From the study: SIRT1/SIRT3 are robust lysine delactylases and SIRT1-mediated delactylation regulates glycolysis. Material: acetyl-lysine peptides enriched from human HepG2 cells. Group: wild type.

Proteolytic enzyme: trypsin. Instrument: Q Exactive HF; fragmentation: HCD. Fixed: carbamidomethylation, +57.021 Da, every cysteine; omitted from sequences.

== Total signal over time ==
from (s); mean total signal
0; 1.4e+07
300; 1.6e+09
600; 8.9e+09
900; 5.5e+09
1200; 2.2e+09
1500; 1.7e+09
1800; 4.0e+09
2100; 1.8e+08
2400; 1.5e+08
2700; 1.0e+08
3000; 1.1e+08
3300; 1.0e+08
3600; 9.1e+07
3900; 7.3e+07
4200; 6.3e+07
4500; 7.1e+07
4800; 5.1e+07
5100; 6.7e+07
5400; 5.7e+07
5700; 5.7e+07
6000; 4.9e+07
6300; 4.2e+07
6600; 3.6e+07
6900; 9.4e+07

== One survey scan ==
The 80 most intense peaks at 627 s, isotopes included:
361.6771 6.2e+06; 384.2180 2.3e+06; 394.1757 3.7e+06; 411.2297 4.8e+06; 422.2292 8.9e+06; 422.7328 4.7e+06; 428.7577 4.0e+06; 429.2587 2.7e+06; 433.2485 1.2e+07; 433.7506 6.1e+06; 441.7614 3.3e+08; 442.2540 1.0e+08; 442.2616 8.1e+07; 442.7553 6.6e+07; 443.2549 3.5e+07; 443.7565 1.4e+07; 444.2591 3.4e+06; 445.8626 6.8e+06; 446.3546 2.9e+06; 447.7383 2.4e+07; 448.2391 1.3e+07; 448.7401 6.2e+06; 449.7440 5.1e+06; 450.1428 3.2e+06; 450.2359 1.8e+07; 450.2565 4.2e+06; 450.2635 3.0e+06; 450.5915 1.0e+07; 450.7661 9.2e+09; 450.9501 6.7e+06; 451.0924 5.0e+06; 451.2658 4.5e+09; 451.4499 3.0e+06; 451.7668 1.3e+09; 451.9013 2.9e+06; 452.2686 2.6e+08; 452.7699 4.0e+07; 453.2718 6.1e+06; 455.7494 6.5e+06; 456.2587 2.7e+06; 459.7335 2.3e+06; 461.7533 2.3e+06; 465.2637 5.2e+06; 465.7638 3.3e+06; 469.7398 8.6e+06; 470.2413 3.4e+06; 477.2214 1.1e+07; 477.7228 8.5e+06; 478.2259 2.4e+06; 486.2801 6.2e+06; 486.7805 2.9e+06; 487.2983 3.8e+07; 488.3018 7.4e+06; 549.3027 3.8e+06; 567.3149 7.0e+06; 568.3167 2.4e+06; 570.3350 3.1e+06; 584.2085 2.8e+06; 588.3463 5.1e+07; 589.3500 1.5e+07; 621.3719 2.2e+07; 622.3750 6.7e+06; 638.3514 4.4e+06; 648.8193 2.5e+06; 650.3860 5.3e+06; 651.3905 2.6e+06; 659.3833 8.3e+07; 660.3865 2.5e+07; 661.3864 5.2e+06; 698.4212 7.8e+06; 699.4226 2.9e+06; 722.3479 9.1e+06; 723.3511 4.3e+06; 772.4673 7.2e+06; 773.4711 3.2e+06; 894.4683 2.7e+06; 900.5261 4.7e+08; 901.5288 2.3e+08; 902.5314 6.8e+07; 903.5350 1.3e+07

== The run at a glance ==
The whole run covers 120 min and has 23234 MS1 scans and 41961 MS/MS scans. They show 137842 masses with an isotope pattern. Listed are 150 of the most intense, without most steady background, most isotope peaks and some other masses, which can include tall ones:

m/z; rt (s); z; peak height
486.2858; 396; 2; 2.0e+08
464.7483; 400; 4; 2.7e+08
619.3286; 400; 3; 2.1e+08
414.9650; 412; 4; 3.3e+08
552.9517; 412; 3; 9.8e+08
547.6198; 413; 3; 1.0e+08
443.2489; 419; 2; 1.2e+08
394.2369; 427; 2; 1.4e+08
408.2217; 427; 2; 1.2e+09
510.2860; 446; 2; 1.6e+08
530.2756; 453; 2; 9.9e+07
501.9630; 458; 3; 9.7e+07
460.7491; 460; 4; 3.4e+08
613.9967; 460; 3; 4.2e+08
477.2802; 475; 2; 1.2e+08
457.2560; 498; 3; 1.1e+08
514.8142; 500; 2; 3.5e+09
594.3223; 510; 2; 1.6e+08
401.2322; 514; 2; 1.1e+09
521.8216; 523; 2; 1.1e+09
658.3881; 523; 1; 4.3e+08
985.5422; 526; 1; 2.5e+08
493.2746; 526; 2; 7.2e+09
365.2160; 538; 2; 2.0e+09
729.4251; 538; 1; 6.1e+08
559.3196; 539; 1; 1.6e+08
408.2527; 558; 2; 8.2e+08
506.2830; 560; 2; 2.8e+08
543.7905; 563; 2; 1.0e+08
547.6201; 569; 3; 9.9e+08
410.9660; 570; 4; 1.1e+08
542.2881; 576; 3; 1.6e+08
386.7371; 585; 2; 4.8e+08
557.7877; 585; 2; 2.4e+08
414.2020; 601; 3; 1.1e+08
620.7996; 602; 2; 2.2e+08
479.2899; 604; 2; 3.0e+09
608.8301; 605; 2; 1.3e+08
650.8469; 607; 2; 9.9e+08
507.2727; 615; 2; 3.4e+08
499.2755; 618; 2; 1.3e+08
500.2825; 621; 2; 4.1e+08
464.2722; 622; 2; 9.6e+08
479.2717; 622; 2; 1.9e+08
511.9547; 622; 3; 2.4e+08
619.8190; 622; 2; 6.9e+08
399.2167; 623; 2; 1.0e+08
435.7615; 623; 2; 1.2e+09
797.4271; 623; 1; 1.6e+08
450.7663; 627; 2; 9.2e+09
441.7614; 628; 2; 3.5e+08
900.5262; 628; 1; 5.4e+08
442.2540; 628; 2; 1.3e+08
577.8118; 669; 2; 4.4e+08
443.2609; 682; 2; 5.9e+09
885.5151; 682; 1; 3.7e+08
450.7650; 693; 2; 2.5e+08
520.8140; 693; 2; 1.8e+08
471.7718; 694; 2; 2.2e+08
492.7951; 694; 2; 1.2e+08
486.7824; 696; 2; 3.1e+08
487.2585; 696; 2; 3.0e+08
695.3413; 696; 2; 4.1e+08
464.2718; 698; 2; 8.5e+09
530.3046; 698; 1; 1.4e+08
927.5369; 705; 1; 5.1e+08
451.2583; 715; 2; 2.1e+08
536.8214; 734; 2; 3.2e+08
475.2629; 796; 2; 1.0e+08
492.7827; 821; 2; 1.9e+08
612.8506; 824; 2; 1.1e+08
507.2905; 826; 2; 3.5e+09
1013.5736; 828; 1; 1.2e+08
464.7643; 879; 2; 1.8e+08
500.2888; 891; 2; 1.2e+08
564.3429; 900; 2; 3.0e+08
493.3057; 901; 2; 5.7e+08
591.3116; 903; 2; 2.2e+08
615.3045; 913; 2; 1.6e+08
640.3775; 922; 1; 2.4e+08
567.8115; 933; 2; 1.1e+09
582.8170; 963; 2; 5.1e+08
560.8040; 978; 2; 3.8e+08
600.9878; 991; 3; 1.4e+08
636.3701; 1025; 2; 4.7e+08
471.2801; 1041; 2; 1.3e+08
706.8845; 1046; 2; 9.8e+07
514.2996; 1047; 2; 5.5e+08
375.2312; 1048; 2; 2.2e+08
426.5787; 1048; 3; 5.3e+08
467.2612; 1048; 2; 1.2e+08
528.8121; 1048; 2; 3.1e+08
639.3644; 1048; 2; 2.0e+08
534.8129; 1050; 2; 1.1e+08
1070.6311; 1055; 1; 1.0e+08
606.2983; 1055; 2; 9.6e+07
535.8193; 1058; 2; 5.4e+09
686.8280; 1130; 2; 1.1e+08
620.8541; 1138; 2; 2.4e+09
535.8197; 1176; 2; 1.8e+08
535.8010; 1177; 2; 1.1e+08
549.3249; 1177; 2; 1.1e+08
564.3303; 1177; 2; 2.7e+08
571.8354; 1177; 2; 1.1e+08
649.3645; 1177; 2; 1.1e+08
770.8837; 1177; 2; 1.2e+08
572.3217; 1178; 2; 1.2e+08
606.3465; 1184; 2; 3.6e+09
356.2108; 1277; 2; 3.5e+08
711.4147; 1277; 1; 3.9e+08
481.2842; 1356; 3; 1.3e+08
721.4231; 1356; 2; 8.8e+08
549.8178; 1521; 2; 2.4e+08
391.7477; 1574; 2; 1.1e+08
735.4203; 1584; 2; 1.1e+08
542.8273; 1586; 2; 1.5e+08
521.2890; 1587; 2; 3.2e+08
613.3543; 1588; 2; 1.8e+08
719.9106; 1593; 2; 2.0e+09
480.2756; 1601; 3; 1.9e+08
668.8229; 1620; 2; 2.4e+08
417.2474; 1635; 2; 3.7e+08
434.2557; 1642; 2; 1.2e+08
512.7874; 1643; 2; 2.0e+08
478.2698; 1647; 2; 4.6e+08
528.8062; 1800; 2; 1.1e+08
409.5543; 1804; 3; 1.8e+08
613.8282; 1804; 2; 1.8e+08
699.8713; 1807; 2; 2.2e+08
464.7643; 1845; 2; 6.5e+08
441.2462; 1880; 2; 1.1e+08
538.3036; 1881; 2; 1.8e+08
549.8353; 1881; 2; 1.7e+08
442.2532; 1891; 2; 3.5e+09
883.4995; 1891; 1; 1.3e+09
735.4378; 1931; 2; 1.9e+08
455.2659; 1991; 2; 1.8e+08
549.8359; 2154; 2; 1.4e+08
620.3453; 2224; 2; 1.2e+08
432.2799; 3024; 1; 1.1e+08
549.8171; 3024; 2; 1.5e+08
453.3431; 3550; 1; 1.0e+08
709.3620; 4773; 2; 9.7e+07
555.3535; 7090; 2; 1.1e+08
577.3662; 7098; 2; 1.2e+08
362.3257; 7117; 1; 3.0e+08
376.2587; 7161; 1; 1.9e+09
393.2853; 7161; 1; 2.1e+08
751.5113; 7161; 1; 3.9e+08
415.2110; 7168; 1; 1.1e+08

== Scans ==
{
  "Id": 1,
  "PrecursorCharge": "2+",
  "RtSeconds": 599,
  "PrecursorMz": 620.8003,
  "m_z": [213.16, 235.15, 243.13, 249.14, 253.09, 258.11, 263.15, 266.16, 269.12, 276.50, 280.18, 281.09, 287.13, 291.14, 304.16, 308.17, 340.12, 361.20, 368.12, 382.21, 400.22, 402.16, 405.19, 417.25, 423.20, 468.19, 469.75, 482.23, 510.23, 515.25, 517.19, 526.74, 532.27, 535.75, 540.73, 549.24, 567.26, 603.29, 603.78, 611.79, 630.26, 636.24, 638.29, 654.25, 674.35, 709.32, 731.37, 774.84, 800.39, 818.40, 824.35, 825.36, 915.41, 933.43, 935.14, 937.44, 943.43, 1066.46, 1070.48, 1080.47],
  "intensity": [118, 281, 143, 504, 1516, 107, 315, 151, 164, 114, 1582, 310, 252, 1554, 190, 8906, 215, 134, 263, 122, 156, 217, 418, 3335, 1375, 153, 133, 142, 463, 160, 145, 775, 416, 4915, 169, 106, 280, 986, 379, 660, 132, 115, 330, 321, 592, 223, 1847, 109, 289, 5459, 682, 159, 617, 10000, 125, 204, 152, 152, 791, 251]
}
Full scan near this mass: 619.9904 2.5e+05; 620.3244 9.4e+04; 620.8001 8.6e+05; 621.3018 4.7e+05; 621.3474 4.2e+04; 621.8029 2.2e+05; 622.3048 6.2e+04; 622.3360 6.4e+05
Peptide call: K(+42.01)HDSGAADLER
Reliability: 0.98
Source protein: Huntingtin-interacting protein K (HYPK, Q9NX55)
Peaks accounted for:
243.13,int LE
253.09,int HD
258.11,int AAD
280.18,a2
287.13,y2-NH3
291.14,b2-NH3
304.16,y2
308.17,b2
340.12,int HDS
400.22,y3-NH3
405.19,b3-H2O
417.25,y3
423.20,b3
482.23,a4
510.23,b4
515.25,y4-NH3
526.74,y10-H2O^2
532.27,y4
535.75,y10^2
549.24,b5-H2O
567.26,b5
611.79,parent-H2O^2
638.29,b6
674.35,y6
709.32,b7
731.37,y7
800.39,y8-H2O
818.40,y8
824.35,b8
915.41,y9-H2O
933.43,y9
937.44,b9
1070.48,y10

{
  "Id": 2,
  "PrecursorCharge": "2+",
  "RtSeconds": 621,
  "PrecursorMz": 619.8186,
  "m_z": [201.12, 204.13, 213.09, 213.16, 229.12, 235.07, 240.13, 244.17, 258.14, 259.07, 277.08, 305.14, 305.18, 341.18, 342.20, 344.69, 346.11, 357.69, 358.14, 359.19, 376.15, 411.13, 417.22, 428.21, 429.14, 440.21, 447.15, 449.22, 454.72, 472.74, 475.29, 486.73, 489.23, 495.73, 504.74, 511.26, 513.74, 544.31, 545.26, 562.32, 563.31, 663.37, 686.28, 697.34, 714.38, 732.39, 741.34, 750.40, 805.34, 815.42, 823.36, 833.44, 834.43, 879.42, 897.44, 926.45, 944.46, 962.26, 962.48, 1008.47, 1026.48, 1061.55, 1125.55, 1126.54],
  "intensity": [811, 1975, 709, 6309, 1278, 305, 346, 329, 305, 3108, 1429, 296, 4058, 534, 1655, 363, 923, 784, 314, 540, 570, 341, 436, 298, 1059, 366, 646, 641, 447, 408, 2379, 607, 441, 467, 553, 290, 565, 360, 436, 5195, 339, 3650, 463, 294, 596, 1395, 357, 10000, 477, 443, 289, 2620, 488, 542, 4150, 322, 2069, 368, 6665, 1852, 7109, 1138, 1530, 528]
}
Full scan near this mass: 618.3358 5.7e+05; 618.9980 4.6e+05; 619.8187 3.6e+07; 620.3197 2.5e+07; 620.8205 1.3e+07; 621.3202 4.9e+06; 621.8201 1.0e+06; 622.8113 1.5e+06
Peptide call: IVEM(+15.99)STSK(+42.01)TGK
Reliability: 0.99
Source protein: Eukaryotic translation initiation factor 5A-1 (EIF5A, P63241) (or a close relative)
Peaks accounted for:
201.12,int VE-CO
204.13,y2
213.16,b2
229.12,int VE
235.07,int M(+15.99)S
240.13,int SK(+42.01)-H2O
258.14,int SK(+42.01)
259.07,int EM(+15.99)-H2O
277.08,int EM(+15.99)
305.18,y3
341.18,int TSK(+42.01)-H2O
342.20,b3
358.14,int VEM(+15.99)-H2O
359.19,int TSK(+42.01)
376.15,int VEM(+15.99)
417.22,y8-CH4SO^2
440.21,y8-H2O^2
449.22,y8^2
475.29,y4
489.23,b4
504.74,y9-H2O^2
513.74,y9^2
544.31,y5-H2O
562.32,y5
663.37,y6
732.39,y7-H2O
750.40,y7
833.44,y8-CH4SO
879.42,y8-H2O
897.44,y8
962.48,y9-CH4SO
1008.47,y9-H2O
1026.48,y9
1061.55,y10-CH4SO
1125.55,y10

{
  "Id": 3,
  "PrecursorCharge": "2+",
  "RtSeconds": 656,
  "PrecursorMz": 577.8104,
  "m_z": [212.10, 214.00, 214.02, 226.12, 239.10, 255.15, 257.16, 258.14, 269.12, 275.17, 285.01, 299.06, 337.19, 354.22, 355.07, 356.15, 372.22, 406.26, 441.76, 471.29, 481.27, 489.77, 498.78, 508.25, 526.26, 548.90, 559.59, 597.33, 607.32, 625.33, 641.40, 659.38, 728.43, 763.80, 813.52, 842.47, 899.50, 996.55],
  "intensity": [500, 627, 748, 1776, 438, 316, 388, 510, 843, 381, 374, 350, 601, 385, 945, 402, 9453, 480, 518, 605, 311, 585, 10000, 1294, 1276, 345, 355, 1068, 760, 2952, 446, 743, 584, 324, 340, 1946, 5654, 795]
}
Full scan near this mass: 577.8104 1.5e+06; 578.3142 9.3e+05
Peptide call: SAPGGGSK(+42.01)VPQK
Reliability: 0.99
Source protein: Nucleophosmin (NPM1, P06748)
Peaks accounted for:
212.10,int PGG
226.12,int PQ
257.16,y2-H2O
258.14,y2-NH3
269.12,int PGGG
275.17,y2
354.22,y3-H2O
356.15,int PGGGS
372.22,y3
471.29,y4
489.77,y10-H2O^2
498.78,y10^2
526.26,int PGGGSK(+42.01)
641.40,y5
728.43,y6
842.47,y8
899.50,y9
996.55,y10

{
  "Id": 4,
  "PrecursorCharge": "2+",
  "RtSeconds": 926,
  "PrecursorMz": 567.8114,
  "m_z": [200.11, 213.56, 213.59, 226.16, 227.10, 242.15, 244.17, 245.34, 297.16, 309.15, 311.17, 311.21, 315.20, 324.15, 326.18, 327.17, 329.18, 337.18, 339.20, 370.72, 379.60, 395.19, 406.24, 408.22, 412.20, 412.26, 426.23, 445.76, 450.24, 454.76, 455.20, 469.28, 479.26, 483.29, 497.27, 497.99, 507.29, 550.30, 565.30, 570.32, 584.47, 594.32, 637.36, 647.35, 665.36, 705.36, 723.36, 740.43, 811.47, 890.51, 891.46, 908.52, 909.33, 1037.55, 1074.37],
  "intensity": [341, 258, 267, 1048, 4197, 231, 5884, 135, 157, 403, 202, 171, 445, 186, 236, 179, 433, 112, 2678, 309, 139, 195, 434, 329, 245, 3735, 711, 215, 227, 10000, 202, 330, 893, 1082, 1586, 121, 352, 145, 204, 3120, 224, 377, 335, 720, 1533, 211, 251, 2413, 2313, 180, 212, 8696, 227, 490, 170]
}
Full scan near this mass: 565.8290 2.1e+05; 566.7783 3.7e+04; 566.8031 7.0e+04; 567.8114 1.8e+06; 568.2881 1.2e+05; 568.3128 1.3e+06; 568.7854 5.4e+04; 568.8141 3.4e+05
Peptide call: PEPAK(+42.01)SAPAPK
Reliability: 0.99
Source protein: Histone H2B type 1-J (H2BC11, P06899) (or a close relative)
Peaks accounted for:
226.16,y2-H2O
227.10,b2
242.15,y5^2
244.17,y2
311.17,int AK(+42.01)S-H2O
315.20,y3
324.15,b3
327.17,int SAPA
329.18,int AK(+42.01)S
337.18,int APAP
339.20,int PAK(+42.01)
370.72,y7^2
395.19,b4
406.24,y8^2
412.26,y4
426.23,int PAK(+42.01)S
445.76,y9-H2O^2
454.76,y9^2
483.29,y5
497.27,int PAK(+42.01)SA
565.30,b5
570.32,y6
594.32,int PAK(+42.01)SAP
705.36,b7-H2O
723.36,b7
740.43,y7
811.47,y8
890.51,y9-H2O
891.46,b9
908.52,y9
1037.55,y10

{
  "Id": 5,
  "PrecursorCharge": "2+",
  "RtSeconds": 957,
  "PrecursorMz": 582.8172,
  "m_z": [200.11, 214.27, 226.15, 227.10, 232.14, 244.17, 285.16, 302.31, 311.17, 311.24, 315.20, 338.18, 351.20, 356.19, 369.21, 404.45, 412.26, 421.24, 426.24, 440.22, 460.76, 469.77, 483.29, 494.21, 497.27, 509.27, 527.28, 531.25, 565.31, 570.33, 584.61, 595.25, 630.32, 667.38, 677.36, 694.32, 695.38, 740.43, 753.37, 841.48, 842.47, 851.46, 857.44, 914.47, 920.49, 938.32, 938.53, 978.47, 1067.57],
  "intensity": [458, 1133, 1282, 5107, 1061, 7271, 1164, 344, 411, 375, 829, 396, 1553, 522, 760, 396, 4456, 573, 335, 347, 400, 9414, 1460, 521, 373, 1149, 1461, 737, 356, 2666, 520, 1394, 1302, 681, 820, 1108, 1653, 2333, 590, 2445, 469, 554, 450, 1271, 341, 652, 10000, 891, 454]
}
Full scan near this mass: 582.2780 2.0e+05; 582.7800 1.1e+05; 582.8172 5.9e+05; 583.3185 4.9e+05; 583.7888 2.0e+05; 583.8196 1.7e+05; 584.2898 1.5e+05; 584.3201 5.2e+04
Peptide call: PEPTK(+42.01)SAPAPK
Reliability: 0.99
Source protein: Histone H2B type 1-D (H2BC5, P58876)
Peaks accounted for:
226.15,y2-H2O
227.10,b2
244.17,y2
315.20,y3
351.20,int PTK(+42.01)-H2O
369.21,int PTK(+42.01)
412.26,y4
421.24,y8^2
460.76,y9-H2O^2
469.77,y9^2
483.29,y5
527.28,int PTK(+42.01)SA
570.33,y6
740.43,y7
753.37,b7
841.48,y8
938.53,y9
1067.57,y10

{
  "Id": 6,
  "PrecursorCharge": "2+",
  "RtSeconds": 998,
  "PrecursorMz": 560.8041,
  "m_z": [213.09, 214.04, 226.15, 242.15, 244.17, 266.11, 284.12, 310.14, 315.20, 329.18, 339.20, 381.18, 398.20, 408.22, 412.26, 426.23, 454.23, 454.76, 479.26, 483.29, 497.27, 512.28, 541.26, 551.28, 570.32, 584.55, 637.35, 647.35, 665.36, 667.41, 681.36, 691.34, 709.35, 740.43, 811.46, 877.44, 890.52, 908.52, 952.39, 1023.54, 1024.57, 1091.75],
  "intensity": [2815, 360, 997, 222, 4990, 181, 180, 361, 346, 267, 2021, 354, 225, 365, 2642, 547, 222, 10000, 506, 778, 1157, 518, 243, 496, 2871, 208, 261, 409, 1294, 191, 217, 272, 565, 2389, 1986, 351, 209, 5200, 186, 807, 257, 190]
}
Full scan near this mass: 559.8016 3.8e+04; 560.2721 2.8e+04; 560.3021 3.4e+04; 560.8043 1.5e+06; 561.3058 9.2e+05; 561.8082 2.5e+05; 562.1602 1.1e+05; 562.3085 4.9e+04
Peptide call: PDPAK(+42.01)SAPAPK
Reliability: 0.99
Source protein: Histone H2B type 1-H (H2BC9, Q93079) (or a close relative)
Peaks accounted for:
213.09,b2
226.15,y2-H2O
242.15,y5^2
244.17,y2
284.12,int DPA
310.14,b3
315.20,y3
329.18,int AK(+42.01)S
339.20,int PAK(+42.01)
381.18,b4
412.26,y4
426.23,int PAK(+42.01)S
454.23,int DPAK(+42.01)
454.76,y9^2
483.29,y5
497.27,int PAK(+42.01)SA
512.28,y10^2
551.28,b5
570.32,y6
691.34,b7-H2O
709.35,b7
740.43,y7
811.46,y8
877.44,b9
890.52,y9-H2O
908.52,y9

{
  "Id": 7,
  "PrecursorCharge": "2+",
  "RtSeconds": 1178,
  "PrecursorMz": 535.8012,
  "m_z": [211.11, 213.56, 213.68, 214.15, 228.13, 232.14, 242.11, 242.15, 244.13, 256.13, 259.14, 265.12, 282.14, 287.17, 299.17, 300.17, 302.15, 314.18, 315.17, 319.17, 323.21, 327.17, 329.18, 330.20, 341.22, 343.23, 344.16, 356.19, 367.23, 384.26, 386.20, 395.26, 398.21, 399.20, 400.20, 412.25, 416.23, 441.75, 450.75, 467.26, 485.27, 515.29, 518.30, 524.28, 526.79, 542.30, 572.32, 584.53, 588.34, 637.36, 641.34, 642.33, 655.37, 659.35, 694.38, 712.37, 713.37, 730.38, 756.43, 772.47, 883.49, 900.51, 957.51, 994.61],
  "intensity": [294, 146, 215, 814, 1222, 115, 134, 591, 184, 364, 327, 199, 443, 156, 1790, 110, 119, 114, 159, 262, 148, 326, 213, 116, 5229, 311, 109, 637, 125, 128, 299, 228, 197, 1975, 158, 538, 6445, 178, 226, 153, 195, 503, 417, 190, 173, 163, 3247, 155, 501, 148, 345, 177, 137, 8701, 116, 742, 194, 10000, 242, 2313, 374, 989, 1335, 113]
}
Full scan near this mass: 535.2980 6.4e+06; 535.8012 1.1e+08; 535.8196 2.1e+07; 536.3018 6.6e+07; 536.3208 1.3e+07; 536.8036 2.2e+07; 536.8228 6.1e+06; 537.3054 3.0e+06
Peptide call: LGK(+42.01)ASGVPSGR
Reliability: 0.99
Source protein: tRNA (guanine(26)-N(2))-dimethyltransferase (TRMT1, Q9NXH9)
Peaks accounted for:
214.15,int K(+42.01)A-CO
228.13,int GK(+42.01)
232.14,y2
242.11,int PSG
242.15,int K(+42.01)A
244.13,int SGV
299.17,int GK(+42.01)A
302.15,y3-NH3
315.17,int ASGV
319.17,y3
323.21,b3-H2O
329.18,int K(+42.01)AS
341.22,b3
384.26,a4
386.20,int GK(+42.01)AS
399.20,y4-NH3
412.25,b4
416.23,y4
450.75,y9^2
515.29,y5
526.79,parent-H2O^2
572.32,y6
637.36,b7-H2O
641.34,y7-H2O
655.37,b7
659.35,y7
712.37,y8-H2O
730.38,y8
957.51,y10

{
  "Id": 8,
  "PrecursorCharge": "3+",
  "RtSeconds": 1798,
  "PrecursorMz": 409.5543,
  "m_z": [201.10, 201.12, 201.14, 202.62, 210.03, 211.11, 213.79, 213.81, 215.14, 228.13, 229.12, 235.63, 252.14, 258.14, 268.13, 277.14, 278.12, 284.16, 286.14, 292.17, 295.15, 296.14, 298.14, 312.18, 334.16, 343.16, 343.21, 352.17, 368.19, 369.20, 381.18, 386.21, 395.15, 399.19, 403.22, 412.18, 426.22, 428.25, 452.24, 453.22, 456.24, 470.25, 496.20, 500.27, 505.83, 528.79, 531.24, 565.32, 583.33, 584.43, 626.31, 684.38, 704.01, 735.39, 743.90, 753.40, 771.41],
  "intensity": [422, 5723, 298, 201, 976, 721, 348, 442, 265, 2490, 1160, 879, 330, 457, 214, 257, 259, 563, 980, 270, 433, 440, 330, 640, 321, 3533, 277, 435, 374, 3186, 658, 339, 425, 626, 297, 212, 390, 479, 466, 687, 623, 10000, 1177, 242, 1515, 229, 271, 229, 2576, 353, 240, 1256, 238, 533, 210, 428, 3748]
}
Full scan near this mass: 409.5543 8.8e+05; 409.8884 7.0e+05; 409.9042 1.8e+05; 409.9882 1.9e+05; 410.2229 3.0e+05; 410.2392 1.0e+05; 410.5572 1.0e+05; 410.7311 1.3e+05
Peptide call: GK(+42.01)DISTITGHR
Reliability: 0.98
Source protein: Remodeling and spacing factor 1 (RSF1, Q96T23)
Peaks accounted for:
201.12,int IS
211.11,b2-NH3
215.14,int TI
228.13,b2
229.12,int DI
235.63,y4^2
258.14,int K(+42.01)D-CO
278.12,int TGH-H2O
286.14,int K(+42.01)D
292.17,y5^2
295.15,y2-NH3
296.14,int TGH
312.18,y2
343.16,b3
352.17,y3-NH3
369.20,y3
386.21,y7^2
428.25,a4
452.24,y4-H2O
453.22,y4-NH3
456.24,b4
470.25,y4
565.32,y5-H2O
583.33,y5
626.31,b6-H2O
684.38,y6
753.40,y7-H2O
771.41,y7

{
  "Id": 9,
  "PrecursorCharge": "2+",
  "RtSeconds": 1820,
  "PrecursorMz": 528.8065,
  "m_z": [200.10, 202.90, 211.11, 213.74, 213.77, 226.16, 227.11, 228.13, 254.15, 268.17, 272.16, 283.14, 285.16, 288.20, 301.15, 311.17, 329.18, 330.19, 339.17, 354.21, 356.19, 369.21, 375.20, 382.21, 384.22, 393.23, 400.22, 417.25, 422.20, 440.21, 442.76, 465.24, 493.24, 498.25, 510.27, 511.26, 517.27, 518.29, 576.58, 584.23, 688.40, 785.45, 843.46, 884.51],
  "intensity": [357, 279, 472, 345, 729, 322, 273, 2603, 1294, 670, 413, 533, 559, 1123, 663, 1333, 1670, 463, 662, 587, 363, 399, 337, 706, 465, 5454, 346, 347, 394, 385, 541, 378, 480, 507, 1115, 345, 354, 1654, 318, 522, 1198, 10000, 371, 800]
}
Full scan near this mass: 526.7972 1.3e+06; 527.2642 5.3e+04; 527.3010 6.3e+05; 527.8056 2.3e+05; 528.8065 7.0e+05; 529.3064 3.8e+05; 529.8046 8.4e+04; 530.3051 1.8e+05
Peptide call: ATVPK(+42.01)TEIR
Reliability: 0.99
Source protein: Small ribosomal subunit protein eS24 (RPS24, P62847)
Peaks accounted for:
254.15,b3-H2O
268.17,int PK(+42.01)
272.16,b3
288.20,y2
369.21,b4
384.22,y6-H2O^2
393.23,y6^2
400.22,y3-NH3
417.25,y3
442.76,y7^2
498.25,int PK(+42.01)TE
518.29,y4
688.40,y5
785.45,y6
884.51,y7

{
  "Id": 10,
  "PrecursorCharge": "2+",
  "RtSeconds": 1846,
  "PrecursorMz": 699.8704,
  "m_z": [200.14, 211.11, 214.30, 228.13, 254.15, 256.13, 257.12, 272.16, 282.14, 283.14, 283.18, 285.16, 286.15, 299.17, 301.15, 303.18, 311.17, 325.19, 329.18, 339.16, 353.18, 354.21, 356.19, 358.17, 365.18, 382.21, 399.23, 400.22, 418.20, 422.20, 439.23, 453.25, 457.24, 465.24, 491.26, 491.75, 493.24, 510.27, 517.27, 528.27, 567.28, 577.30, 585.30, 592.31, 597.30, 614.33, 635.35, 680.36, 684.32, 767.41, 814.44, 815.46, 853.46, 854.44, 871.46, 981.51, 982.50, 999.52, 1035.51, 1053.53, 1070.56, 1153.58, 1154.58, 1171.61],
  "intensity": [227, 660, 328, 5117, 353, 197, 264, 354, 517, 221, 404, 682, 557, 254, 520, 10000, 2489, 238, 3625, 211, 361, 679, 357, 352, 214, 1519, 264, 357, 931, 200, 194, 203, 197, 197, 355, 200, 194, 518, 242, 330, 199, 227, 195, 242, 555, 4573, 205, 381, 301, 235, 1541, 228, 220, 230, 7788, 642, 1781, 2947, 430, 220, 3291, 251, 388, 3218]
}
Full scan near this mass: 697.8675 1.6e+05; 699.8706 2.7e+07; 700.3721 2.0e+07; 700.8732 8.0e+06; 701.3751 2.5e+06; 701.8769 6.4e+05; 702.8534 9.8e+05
Peptide call: GK(+42.01)TAQGLSPVDQR
Reliability: 0.98
Source protein: E3 ubiquitin-protein ligase TRIM33 (TRIM33, Q9UPN9)
Peaks accounted for:
200.14,a2
211.11,b2-NH3
228.13,b2
254.15,int K(+42.01)T-H2O
257.12,int AQG
272.16,int K(+42.01)T
283.14,int TAQ-H2O
286.15,y2-NH3
299.17,int QGL
301.15,int TAQ
303.18,y2
311.17,b3-H2O
329.18,b3
358.17,int TAQG
382.21,b4-H2O
400.22,b4
418.20,y3
491.26,y9-H2O^2
491.75,y9-NH3^2
510.27,b5-H2O
517.27,y4
528.27,b5
567.28,b6-H2O
577.30,y11-H2O^2
585.30,b6
597.30,y5-NH3
614.33,y5
684.32,y6-NH3
767.41,b8-H2O
814.44,y7
853.46,y8-H2O
854.44,y8-NH3
871.46,y8
981.51,y9-H2O
982.50,y9-NH3
999.52,y9
1053.53,y10-NH3
1070.56,y10
1154.58,y11-NH3
1171.61,y11

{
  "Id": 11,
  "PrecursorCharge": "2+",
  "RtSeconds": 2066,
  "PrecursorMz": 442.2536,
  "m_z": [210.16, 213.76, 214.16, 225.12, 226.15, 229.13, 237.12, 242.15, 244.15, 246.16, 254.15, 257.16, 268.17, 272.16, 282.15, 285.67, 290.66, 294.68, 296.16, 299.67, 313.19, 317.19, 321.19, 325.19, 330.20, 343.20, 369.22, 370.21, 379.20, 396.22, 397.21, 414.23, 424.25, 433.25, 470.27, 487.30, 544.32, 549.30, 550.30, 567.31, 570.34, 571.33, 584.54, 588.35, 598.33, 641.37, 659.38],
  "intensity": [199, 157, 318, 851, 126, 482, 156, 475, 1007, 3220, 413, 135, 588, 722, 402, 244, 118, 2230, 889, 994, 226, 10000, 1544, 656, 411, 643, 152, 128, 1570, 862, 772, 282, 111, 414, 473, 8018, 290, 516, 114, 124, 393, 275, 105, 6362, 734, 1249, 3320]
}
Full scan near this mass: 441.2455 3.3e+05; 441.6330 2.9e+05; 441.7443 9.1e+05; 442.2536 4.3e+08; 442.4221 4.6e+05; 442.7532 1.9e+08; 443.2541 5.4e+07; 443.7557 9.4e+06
Peptide call: (-17.03)-QLATK(+42.01)AAR
Reliability: 0.99
Source protein: Histone H3.3 (H3-3A, P84243) (or a close relative)
Peaks accounted for:
214.16,int K(+42.01)A-CO
225.12,b2
229.13,y2-NH3
242.15,int K(+42.01)A
244.15,y4^2
246.16,y2
254.15,int TK(+42.01)-H2O
268.17,a3
272.16,int TK(+42.01)
285.67,y5-H2O^2
294.68,y5^2
296.16,b3
313.19,int K(+42.01)AA
317.19,y3
321.19,y6-H2O^2
325.19,int ATK(+42.01)-H2O
330.20,y6^2
343.20,int ATK(+42.01)
369.22,a4
379.20,b4-H2O
397.21,b4
414.23,int ATK(+42.01)A
433.25,parent-H2O^2
470.27,y4-NH3
487.30,y4
549.30,b5-H2O
567.31,b5
570.34,y5-H2O
571.33,y5-NH3
588.35,y5
641.37,y6-H2O
659.38,y6

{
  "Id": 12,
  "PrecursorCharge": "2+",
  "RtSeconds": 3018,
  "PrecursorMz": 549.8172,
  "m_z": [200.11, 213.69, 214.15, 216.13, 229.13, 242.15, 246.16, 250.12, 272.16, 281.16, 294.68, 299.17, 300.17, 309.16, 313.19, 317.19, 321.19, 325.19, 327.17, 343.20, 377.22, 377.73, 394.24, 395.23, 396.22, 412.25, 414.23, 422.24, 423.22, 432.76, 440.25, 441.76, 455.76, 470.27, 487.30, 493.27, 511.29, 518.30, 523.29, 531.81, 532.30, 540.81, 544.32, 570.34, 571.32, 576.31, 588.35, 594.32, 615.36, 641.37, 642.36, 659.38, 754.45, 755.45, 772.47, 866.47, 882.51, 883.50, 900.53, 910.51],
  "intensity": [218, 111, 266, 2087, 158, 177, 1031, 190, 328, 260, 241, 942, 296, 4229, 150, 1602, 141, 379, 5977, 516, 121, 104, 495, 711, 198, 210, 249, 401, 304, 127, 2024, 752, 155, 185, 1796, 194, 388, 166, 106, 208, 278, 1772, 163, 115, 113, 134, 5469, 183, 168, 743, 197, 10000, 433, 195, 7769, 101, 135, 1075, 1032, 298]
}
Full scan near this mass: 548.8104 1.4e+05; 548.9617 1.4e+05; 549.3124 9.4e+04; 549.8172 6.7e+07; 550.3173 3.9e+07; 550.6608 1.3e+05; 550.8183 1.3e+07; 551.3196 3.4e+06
Peptide call: APAK(+72.02)ATNVVR
Reliability: 0.40
Source protein: UDP-glucose:glycoprotein glucosyltransferase 2 (UGGT2, Q9NYU1), if the peptide is right
Peaks accounted for:
272.16,int AK(+72.02)
294.68,y5^2
313.19,int NVV
321.19,y6-H2O^2
343.20,int AK(+72.02)A
412.25,a4
414.23,int TNVV
422.24,b4-H2O
423.22,b4-NH3
440.25,b4
470.27,y4-NH3
487.30,y4
493.27,b5-H2O
511.29,b5
540.81,parent-H2O^2
570.34,y5-H2O
571.32,y5-NH3
588.35,y5
594.32,b6-H2O
641.37,y6-H2O
642.36,y6-NH3
659.38,y6

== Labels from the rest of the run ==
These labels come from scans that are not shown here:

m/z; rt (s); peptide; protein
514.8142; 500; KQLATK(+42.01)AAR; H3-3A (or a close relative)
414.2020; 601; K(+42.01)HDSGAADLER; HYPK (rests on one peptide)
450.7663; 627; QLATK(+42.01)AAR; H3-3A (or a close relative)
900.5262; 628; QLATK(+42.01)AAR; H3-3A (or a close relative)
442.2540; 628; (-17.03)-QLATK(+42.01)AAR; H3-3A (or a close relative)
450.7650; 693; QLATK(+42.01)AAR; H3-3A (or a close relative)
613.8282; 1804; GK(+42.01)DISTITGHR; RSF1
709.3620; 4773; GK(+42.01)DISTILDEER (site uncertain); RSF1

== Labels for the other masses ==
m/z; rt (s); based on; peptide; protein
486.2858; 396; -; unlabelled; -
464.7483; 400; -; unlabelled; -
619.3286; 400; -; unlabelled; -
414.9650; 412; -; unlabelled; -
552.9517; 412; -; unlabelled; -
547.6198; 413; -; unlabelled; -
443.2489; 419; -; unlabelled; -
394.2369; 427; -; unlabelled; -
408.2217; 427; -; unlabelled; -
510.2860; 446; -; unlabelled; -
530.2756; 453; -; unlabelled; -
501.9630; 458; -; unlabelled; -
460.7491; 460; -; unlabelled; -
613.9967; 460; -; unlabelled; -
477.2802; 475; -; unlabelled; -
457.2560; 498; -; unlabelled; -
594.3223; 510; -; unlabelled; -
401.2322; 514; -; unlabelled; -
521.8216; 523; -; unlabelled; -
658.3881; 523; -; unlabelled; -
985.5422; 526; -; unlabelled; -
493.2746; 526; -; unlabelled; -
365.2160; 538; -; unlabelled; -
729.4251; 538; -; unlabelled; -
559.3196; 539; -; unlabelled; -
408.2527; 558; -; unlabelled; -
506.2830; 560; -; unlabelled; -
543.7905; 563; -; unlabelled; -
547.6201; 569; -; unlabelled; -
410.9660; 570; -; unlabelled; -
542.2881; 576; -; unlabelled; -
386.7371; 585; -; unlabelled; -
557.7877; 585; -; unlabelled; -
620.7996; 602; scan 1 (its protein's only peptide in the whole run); K(+42.01)HDSGAADLER; HYPK (rests on one peptide)
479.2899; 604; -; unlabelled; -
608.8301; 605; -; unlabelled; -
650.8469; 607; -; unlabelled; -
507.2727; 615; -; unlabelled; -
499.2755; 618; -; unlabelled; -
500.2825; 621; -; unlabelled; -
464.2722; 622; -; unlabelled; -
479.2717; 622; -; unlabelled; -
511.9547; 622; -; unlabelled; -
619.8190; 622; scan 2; IVEM(+15.99)STSK(+42.01)TGK; EIF5A (or a close relative)
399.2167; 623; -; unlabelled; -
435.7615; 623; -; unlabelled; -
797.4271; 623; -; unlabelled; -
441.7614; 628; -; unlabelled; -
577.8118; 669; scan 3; SAPGGGSK(+42.01)VPQK; NPM1
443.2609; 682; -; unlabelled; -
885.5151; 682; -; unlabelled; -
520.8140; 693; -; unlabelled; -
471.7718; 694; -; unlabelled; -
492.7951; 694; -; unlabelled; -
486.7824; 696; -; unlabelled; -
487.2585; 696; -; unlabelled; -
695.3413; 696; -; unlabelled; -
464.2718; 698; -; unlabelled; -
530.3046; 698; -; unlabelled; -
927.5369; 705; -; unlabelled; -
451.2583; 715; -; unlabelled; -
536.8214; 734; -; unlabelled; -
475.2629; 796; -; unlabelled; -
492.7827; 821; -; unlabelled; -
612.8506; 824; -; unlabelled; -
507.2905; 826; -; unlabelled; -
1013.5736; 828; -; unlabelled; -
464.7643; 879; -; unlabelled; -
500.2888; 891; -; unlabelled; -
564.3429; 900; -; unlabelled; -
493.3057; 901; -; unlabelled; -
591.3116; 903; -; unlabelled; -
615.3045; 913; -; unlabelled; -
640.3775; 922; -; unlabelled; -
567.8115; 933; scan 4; PEPAK(+42.01)SAPAPK; H2BC11 (or a close relative)
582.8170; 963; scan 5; PEPTK(+42.01)SAPAPK; H2BC5
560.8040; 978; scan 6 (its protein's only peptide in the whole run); PDPAK(+42.01)SAPAPK; H2BC9 (or a close relative) (rests on one peptide)
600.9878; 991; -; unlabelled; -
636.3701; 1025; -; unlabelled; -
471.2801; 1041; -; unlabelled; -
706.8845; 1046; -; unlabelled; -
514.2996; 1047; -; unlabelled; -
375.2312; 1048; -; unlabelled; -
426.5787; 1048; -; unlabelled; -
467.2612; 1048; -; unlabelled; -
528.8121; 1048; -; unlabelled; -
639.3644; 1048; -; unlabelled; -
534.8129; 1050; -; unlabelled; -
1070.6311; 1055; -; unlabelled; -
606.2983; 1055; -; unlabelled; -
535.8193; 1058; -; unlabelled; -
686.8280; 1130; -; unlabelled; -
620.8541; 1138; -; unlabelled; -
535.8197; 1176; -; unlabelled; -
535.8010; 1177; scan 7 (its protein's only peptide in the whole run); LGK(+42.01)ASGVPSGR; TRMT1 (rests on one peptide)
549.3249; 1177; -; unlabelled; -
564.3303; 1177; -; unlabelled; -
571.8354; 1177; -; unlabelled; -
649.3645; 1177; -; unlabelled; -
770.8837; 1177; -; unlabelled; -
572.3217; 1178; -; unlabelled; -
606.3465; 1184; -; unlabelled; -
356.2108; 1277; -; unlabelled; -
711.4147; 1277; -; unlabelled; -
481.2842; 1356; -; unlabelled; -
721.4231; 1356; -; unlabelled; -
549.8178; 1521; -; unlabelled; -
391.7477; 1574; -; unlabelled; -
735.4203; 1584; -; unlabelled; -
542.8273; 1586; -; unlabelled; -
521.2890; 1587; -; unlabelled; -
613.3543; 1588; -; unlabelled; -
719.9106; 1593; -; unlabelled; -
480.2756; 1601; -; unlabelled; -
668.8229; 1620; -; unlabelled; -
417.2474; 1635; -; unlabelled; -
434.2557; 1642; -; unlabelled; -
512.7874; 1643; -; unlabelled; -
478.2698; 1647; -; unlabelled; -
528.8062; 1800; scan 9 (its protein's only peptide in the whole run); ATVPK(+42.01)TEIR; RPS24 (rests on one peptide)
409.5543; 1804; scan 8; GK(+42.01)DISTITGHR; RSF1
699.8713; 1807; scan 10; GK(+42.01)TAQGLSPVDQR; TRIM33
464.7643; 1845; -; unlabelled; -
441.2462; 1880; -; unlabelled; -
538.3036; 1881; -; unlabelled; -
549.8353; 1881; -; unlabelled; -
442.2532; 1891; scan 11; (-17.03)-QLATK(+42.01)AAR; H3-3A (or a close relative)
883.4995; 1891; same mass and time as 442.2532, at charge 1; (-17.03)-QLATK(+42.01)AAR; H3-3A (or a close relative)
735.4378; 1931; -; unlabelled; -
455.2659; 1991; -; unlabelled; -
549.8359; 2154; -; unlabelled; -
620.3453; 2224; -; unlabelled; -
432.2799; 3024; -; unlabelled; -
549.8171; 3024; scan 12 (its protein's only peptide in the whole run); APAK(+72.02)ATNVVR (only a guess); UGGT2, if the peptide is right (rests on one peptide)
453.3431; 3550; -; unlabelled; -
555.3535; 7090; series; likely an ethoxylated polymer, one of a series with steps of C2H4O; -
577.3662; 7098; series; likely an ethoxylated polymer, one of a series with steps of C2H4O; -
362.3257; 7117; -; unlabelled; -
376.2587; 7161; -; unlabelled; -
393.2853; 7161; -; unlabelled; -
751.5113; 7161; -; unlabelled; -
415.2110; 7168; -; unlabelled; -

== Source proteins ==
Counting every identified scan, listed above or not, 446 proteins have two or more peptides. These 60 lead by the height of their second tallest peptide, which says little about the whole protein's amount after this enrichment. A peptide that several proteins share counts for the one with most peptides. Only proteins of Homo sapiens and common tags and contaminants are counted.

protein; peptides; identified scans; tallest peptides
Histone H3.3 (H3-3A, P84243) (or a close relative); 10; 258; 9.2e+09 3.5e+09 4.3e+06
Nucleophosmin (NPM1, P06748); 11; 14; 1.0e+09 4.4e+08 1.7e+07
Remodeling and spacing factor 1 (RSF1, Q96T23); 5; 13; 1.8e+08 9.7e+07 1.0e+07
B-cell CLL/lymphoma 9-like protein (BCL9L, Q86UU0); 8; 10; 3.9e+07 3.7e+07 4.0e+06
Histone acetyltransferase p300 (EP300, Q09472); 12; 21; 3.5e+07 2.8e+07 7.6e+06
Histone H2B type 1-J (H2BC11, P06899) (or a close relative); 3; 9; 1.1e+09 1.4e+07 8.0e+05
Isoform 2 of Protein SET (SET, Q01105-2); 2; 2; 3.3e+07 1.4e+07
Histone H2B type 1-D (H2BC5, P58876); 9; 15; 5.1e+08 1.2e+07 8.3e+06
Dihydrolipoyl dehydrogenase, mitochondrial (DLD, P09622); 5; 6; 2.0e+07 1.2e+07 7.8e+05
Large ribosomal subunit protein eL24 (RPL24, P83731); 4; 5; 1.3e+07 1.2e+07 1.7e+06
ADP/ATP translocase 2 (SLC25A5, P05141); 10; 14; 1.3e+07 1.1e+07 3.9e+06
Elongation factor 2 (EEF2, P13639); 11; 13; 1.4e+07 1.0e+07 5.0e+06
Heterogeneous nuclear ribonucleoproteins C1/C2 (HNRNPC, P07910); 8; 9; 3.4e+07 1.0e+07 1.2e+06
Histone H1.2 (H1-2, P16403); 6; 6; 9.6e+06 9.3e+06 1.7e+06
Serine hydroxymethyltransferase, mitochondrial (SHMT2, P34897); 6; 7; 1.2e+07 8.7e+06 6.4e+05
Nucleolin (NCL, P19338); 10; 10; 2.6e+07 7.6e+06 7.0e+06
Actin, cytoplasmic 2 (ACTG1, P63261) (or a close relative); 12; 21; 5.2e+07 6.8e+06 3.9e+06
Keratin, type I cytoskeletal 18 (KRT18, P05783); 8; 11; 5.9e+07 6.8e+06 4.3e+06
Heterogeneous nuclear ribonucleoprotein L (HNRNPL, P14866); 6; 8; 1.3e+07 6.6e+06 2.3e+06
Transcriptional adapter 3 (TADA3, O75528); 3; 4; 8.2e+07 6.6e+06 3.5e+06
Alpha-enolase (ENO1, P06733); 12; 16; 2.0e+07 6.5e+06 2.5e+06
Treacle protein (TCOF1, Q13428); 9; 11; 1.0e+07 6.5e+06 5.3e+06
Jupiter microtubule associated homolog 1 (JPT1, Q9UK76); 3; 4; 8.4e+06 6.1e+06 1.6e+05
E3 ubiquitin-protein ligase TRIM33 (TRIM33, Q9UPN9); 4; 10; 2.2e+08 5.8e+06 1.0e+06
60 kDa heat shock protein, mitochondrial (HSPD1, P10809); 12; 14; 8.5e+06 5.7e+06 1.4e+06
Fatty acid synthase (FASN, P49327); 11; 13; 2.3e+07 5.3e+06 8.0e+05
Neuroblast differentiation-associated protein AHNAK (AHNAK, Q09666); 37; 39; 5.8e+06 5.2e+06 2.0e+06
Glyceraldehyde-3-phosphate dehydrogenase (GAPDH, P04406); 11; 13; 8.0e+06 5.1e+06 5.0e+06
Protein RCC2 (RCC2, Q9P258); 2; 2; 8.8e+06 5.0e+06
Heterogeneous nuclear ribonucleoprotein A1 (HNRNPA1, P09651); 8; 8; 1.9e+07 4.8e+06 3.5e+06
Keratin, type II cytoskeletal 8 (KRT8, P05787); 17; 19; 3.7e+07 4.7e+06 3.2e+06
Ubiquitin-ribosomal protein eS31 fusion protein (RPS27A, P62979) (or a close relative); 5; 9; 2.6e+07 4.7e+06 3.6e+06
Cohesin subunit SA-2 (STAG2, Q8N3U4); 3; 5; 1.4e+07 4.7e+06 7.6e+04
E1A-binding protein p400 (EP400, Q96L91); 2; 2; 5.1e+06 4.6e+06
Heat shock protein HSP 90-beta (HSP90AB1, P08238); 20; 24; 1.1e+07 4.5e+06 4.5e+06
E3 ubiquitin-protein ligase Jade-2 (JADE2, Q9NQC1); 3; 7; 3.1e+07 4.4e+06 3.4e+06
Small ribosomal subunit protein uS11 (RPS14, P62263); 3; 3; 1.0e+07 4.4e+06 2.5e+05
CREB-binding protein (CREBBP, Q92793); 5; 9; 9.9e+06 4.1e+06 1.1e+06
Large ribosomal subunit protein uL30 (RPL7, P18124); 3; 4; 1.2e+07 4.1e+06 4.0e+05
10 kDa heat shock protein, mitochondrial (HSPE1, P61604); 6; 10; 7.9e+07 3.6e+06 3.3e+06
Probable ATP-dependent RNA helicase DDX46 (DDX46, Q7L014); 5; 6; 1.9e+07 3.5e+06 9.7e+05
Eukaryotic translation initiation factor 5A-1 (EIF5A, P63241) (or a close relative); 3; 24; 6.9e+08 3.4e+06 1.6e+05
Thyroid hormone receptor-associated protein 3 (THRAP3, Q9Y2W1); 9; 10; 1.3e+07 3.4e+06 6.7e+05
Proliferation marker protein Ki-67 (MKI67, P46013); 7; 9; 5.5e+06 3.4e+06 3.4e+06
Histone H4 (H4C1, P62805); 5; 7; 4.1e+06 3.4e+06 2.9e+06
Nuclear ubiquitous casein and cyclin-dependent kinase substrate 1 (NUCKS1, Q9H1E3); 2; 3; 4.1e+06 3.4e+06
Heterogeneous nuclear ribonucleoprotein U (HNRNPU, Q00839); 10; 13; 5.3e+06 3.2e+06 1.5e+06
Peroxisomal multifunctional enzyme type 2 (HSD17B4, P51659); 9; 10; 5.1e+06 3.2e+06 2.3e+06
Histone-lysine N-methyltransferase 2C (KMT2C, Q8NEZ4); 2; 5; 8.9e+06 3.2e+06
Ribosomal L1 domain-containing protein 1 (RSL1D1, O76021); 3; 3; 1.7e+07 3.2e+06 2.2e+06
ATP synthase peripheral stalk subunit OSCP, mitochondrial (ATP5PO, P48047); 4; 4; 5.4e+06 3.1e+06 1.1e+06
RNA cytosine C(5)-methyltransferase NSUN2 (NSUN2, Q08J23); 2; 2; 9.1e+06 3.0e+06
Elongation factor 1-alpha 1 (EEF1A1, P68104) (or a close relative); 7; 14; 5.6e+06 2.9e+06 1.3e+06
Malate dehydrogenase, mitochondrial (MDH2, P40926); 7; 8; 4.7e+07 2.9e+06 3.2e+05
Bromodomain-containing protein 1 (BRD1, O95696); 4; 6; 1.1e+07 2.9e+06 3.0e+05
Splicing factor, proline- and glutamine-rich (SFPQ, P23246); 5; 5; 9.6e+06 2.9e+06 6.9e+05
Transketolase (TKT, P29401); 6; 10; 3.1e+06 2.7e+06 1.2e+06
Bromodomain and PHD finger-containing protein 3 (BRPF3, Q9ULD4); 2; 5; 7.6e+06 2.7e+06
Heat shock cognate 71 kDa protein (HSPA8, P11142); 7; 10; 4.6e+06 2.6e+06 2.6e+06
Inhibitor of growth protein 4 (ING4, Q9UNL4); 3; 4; 2.6e+06 2.6e+06 2.1e+06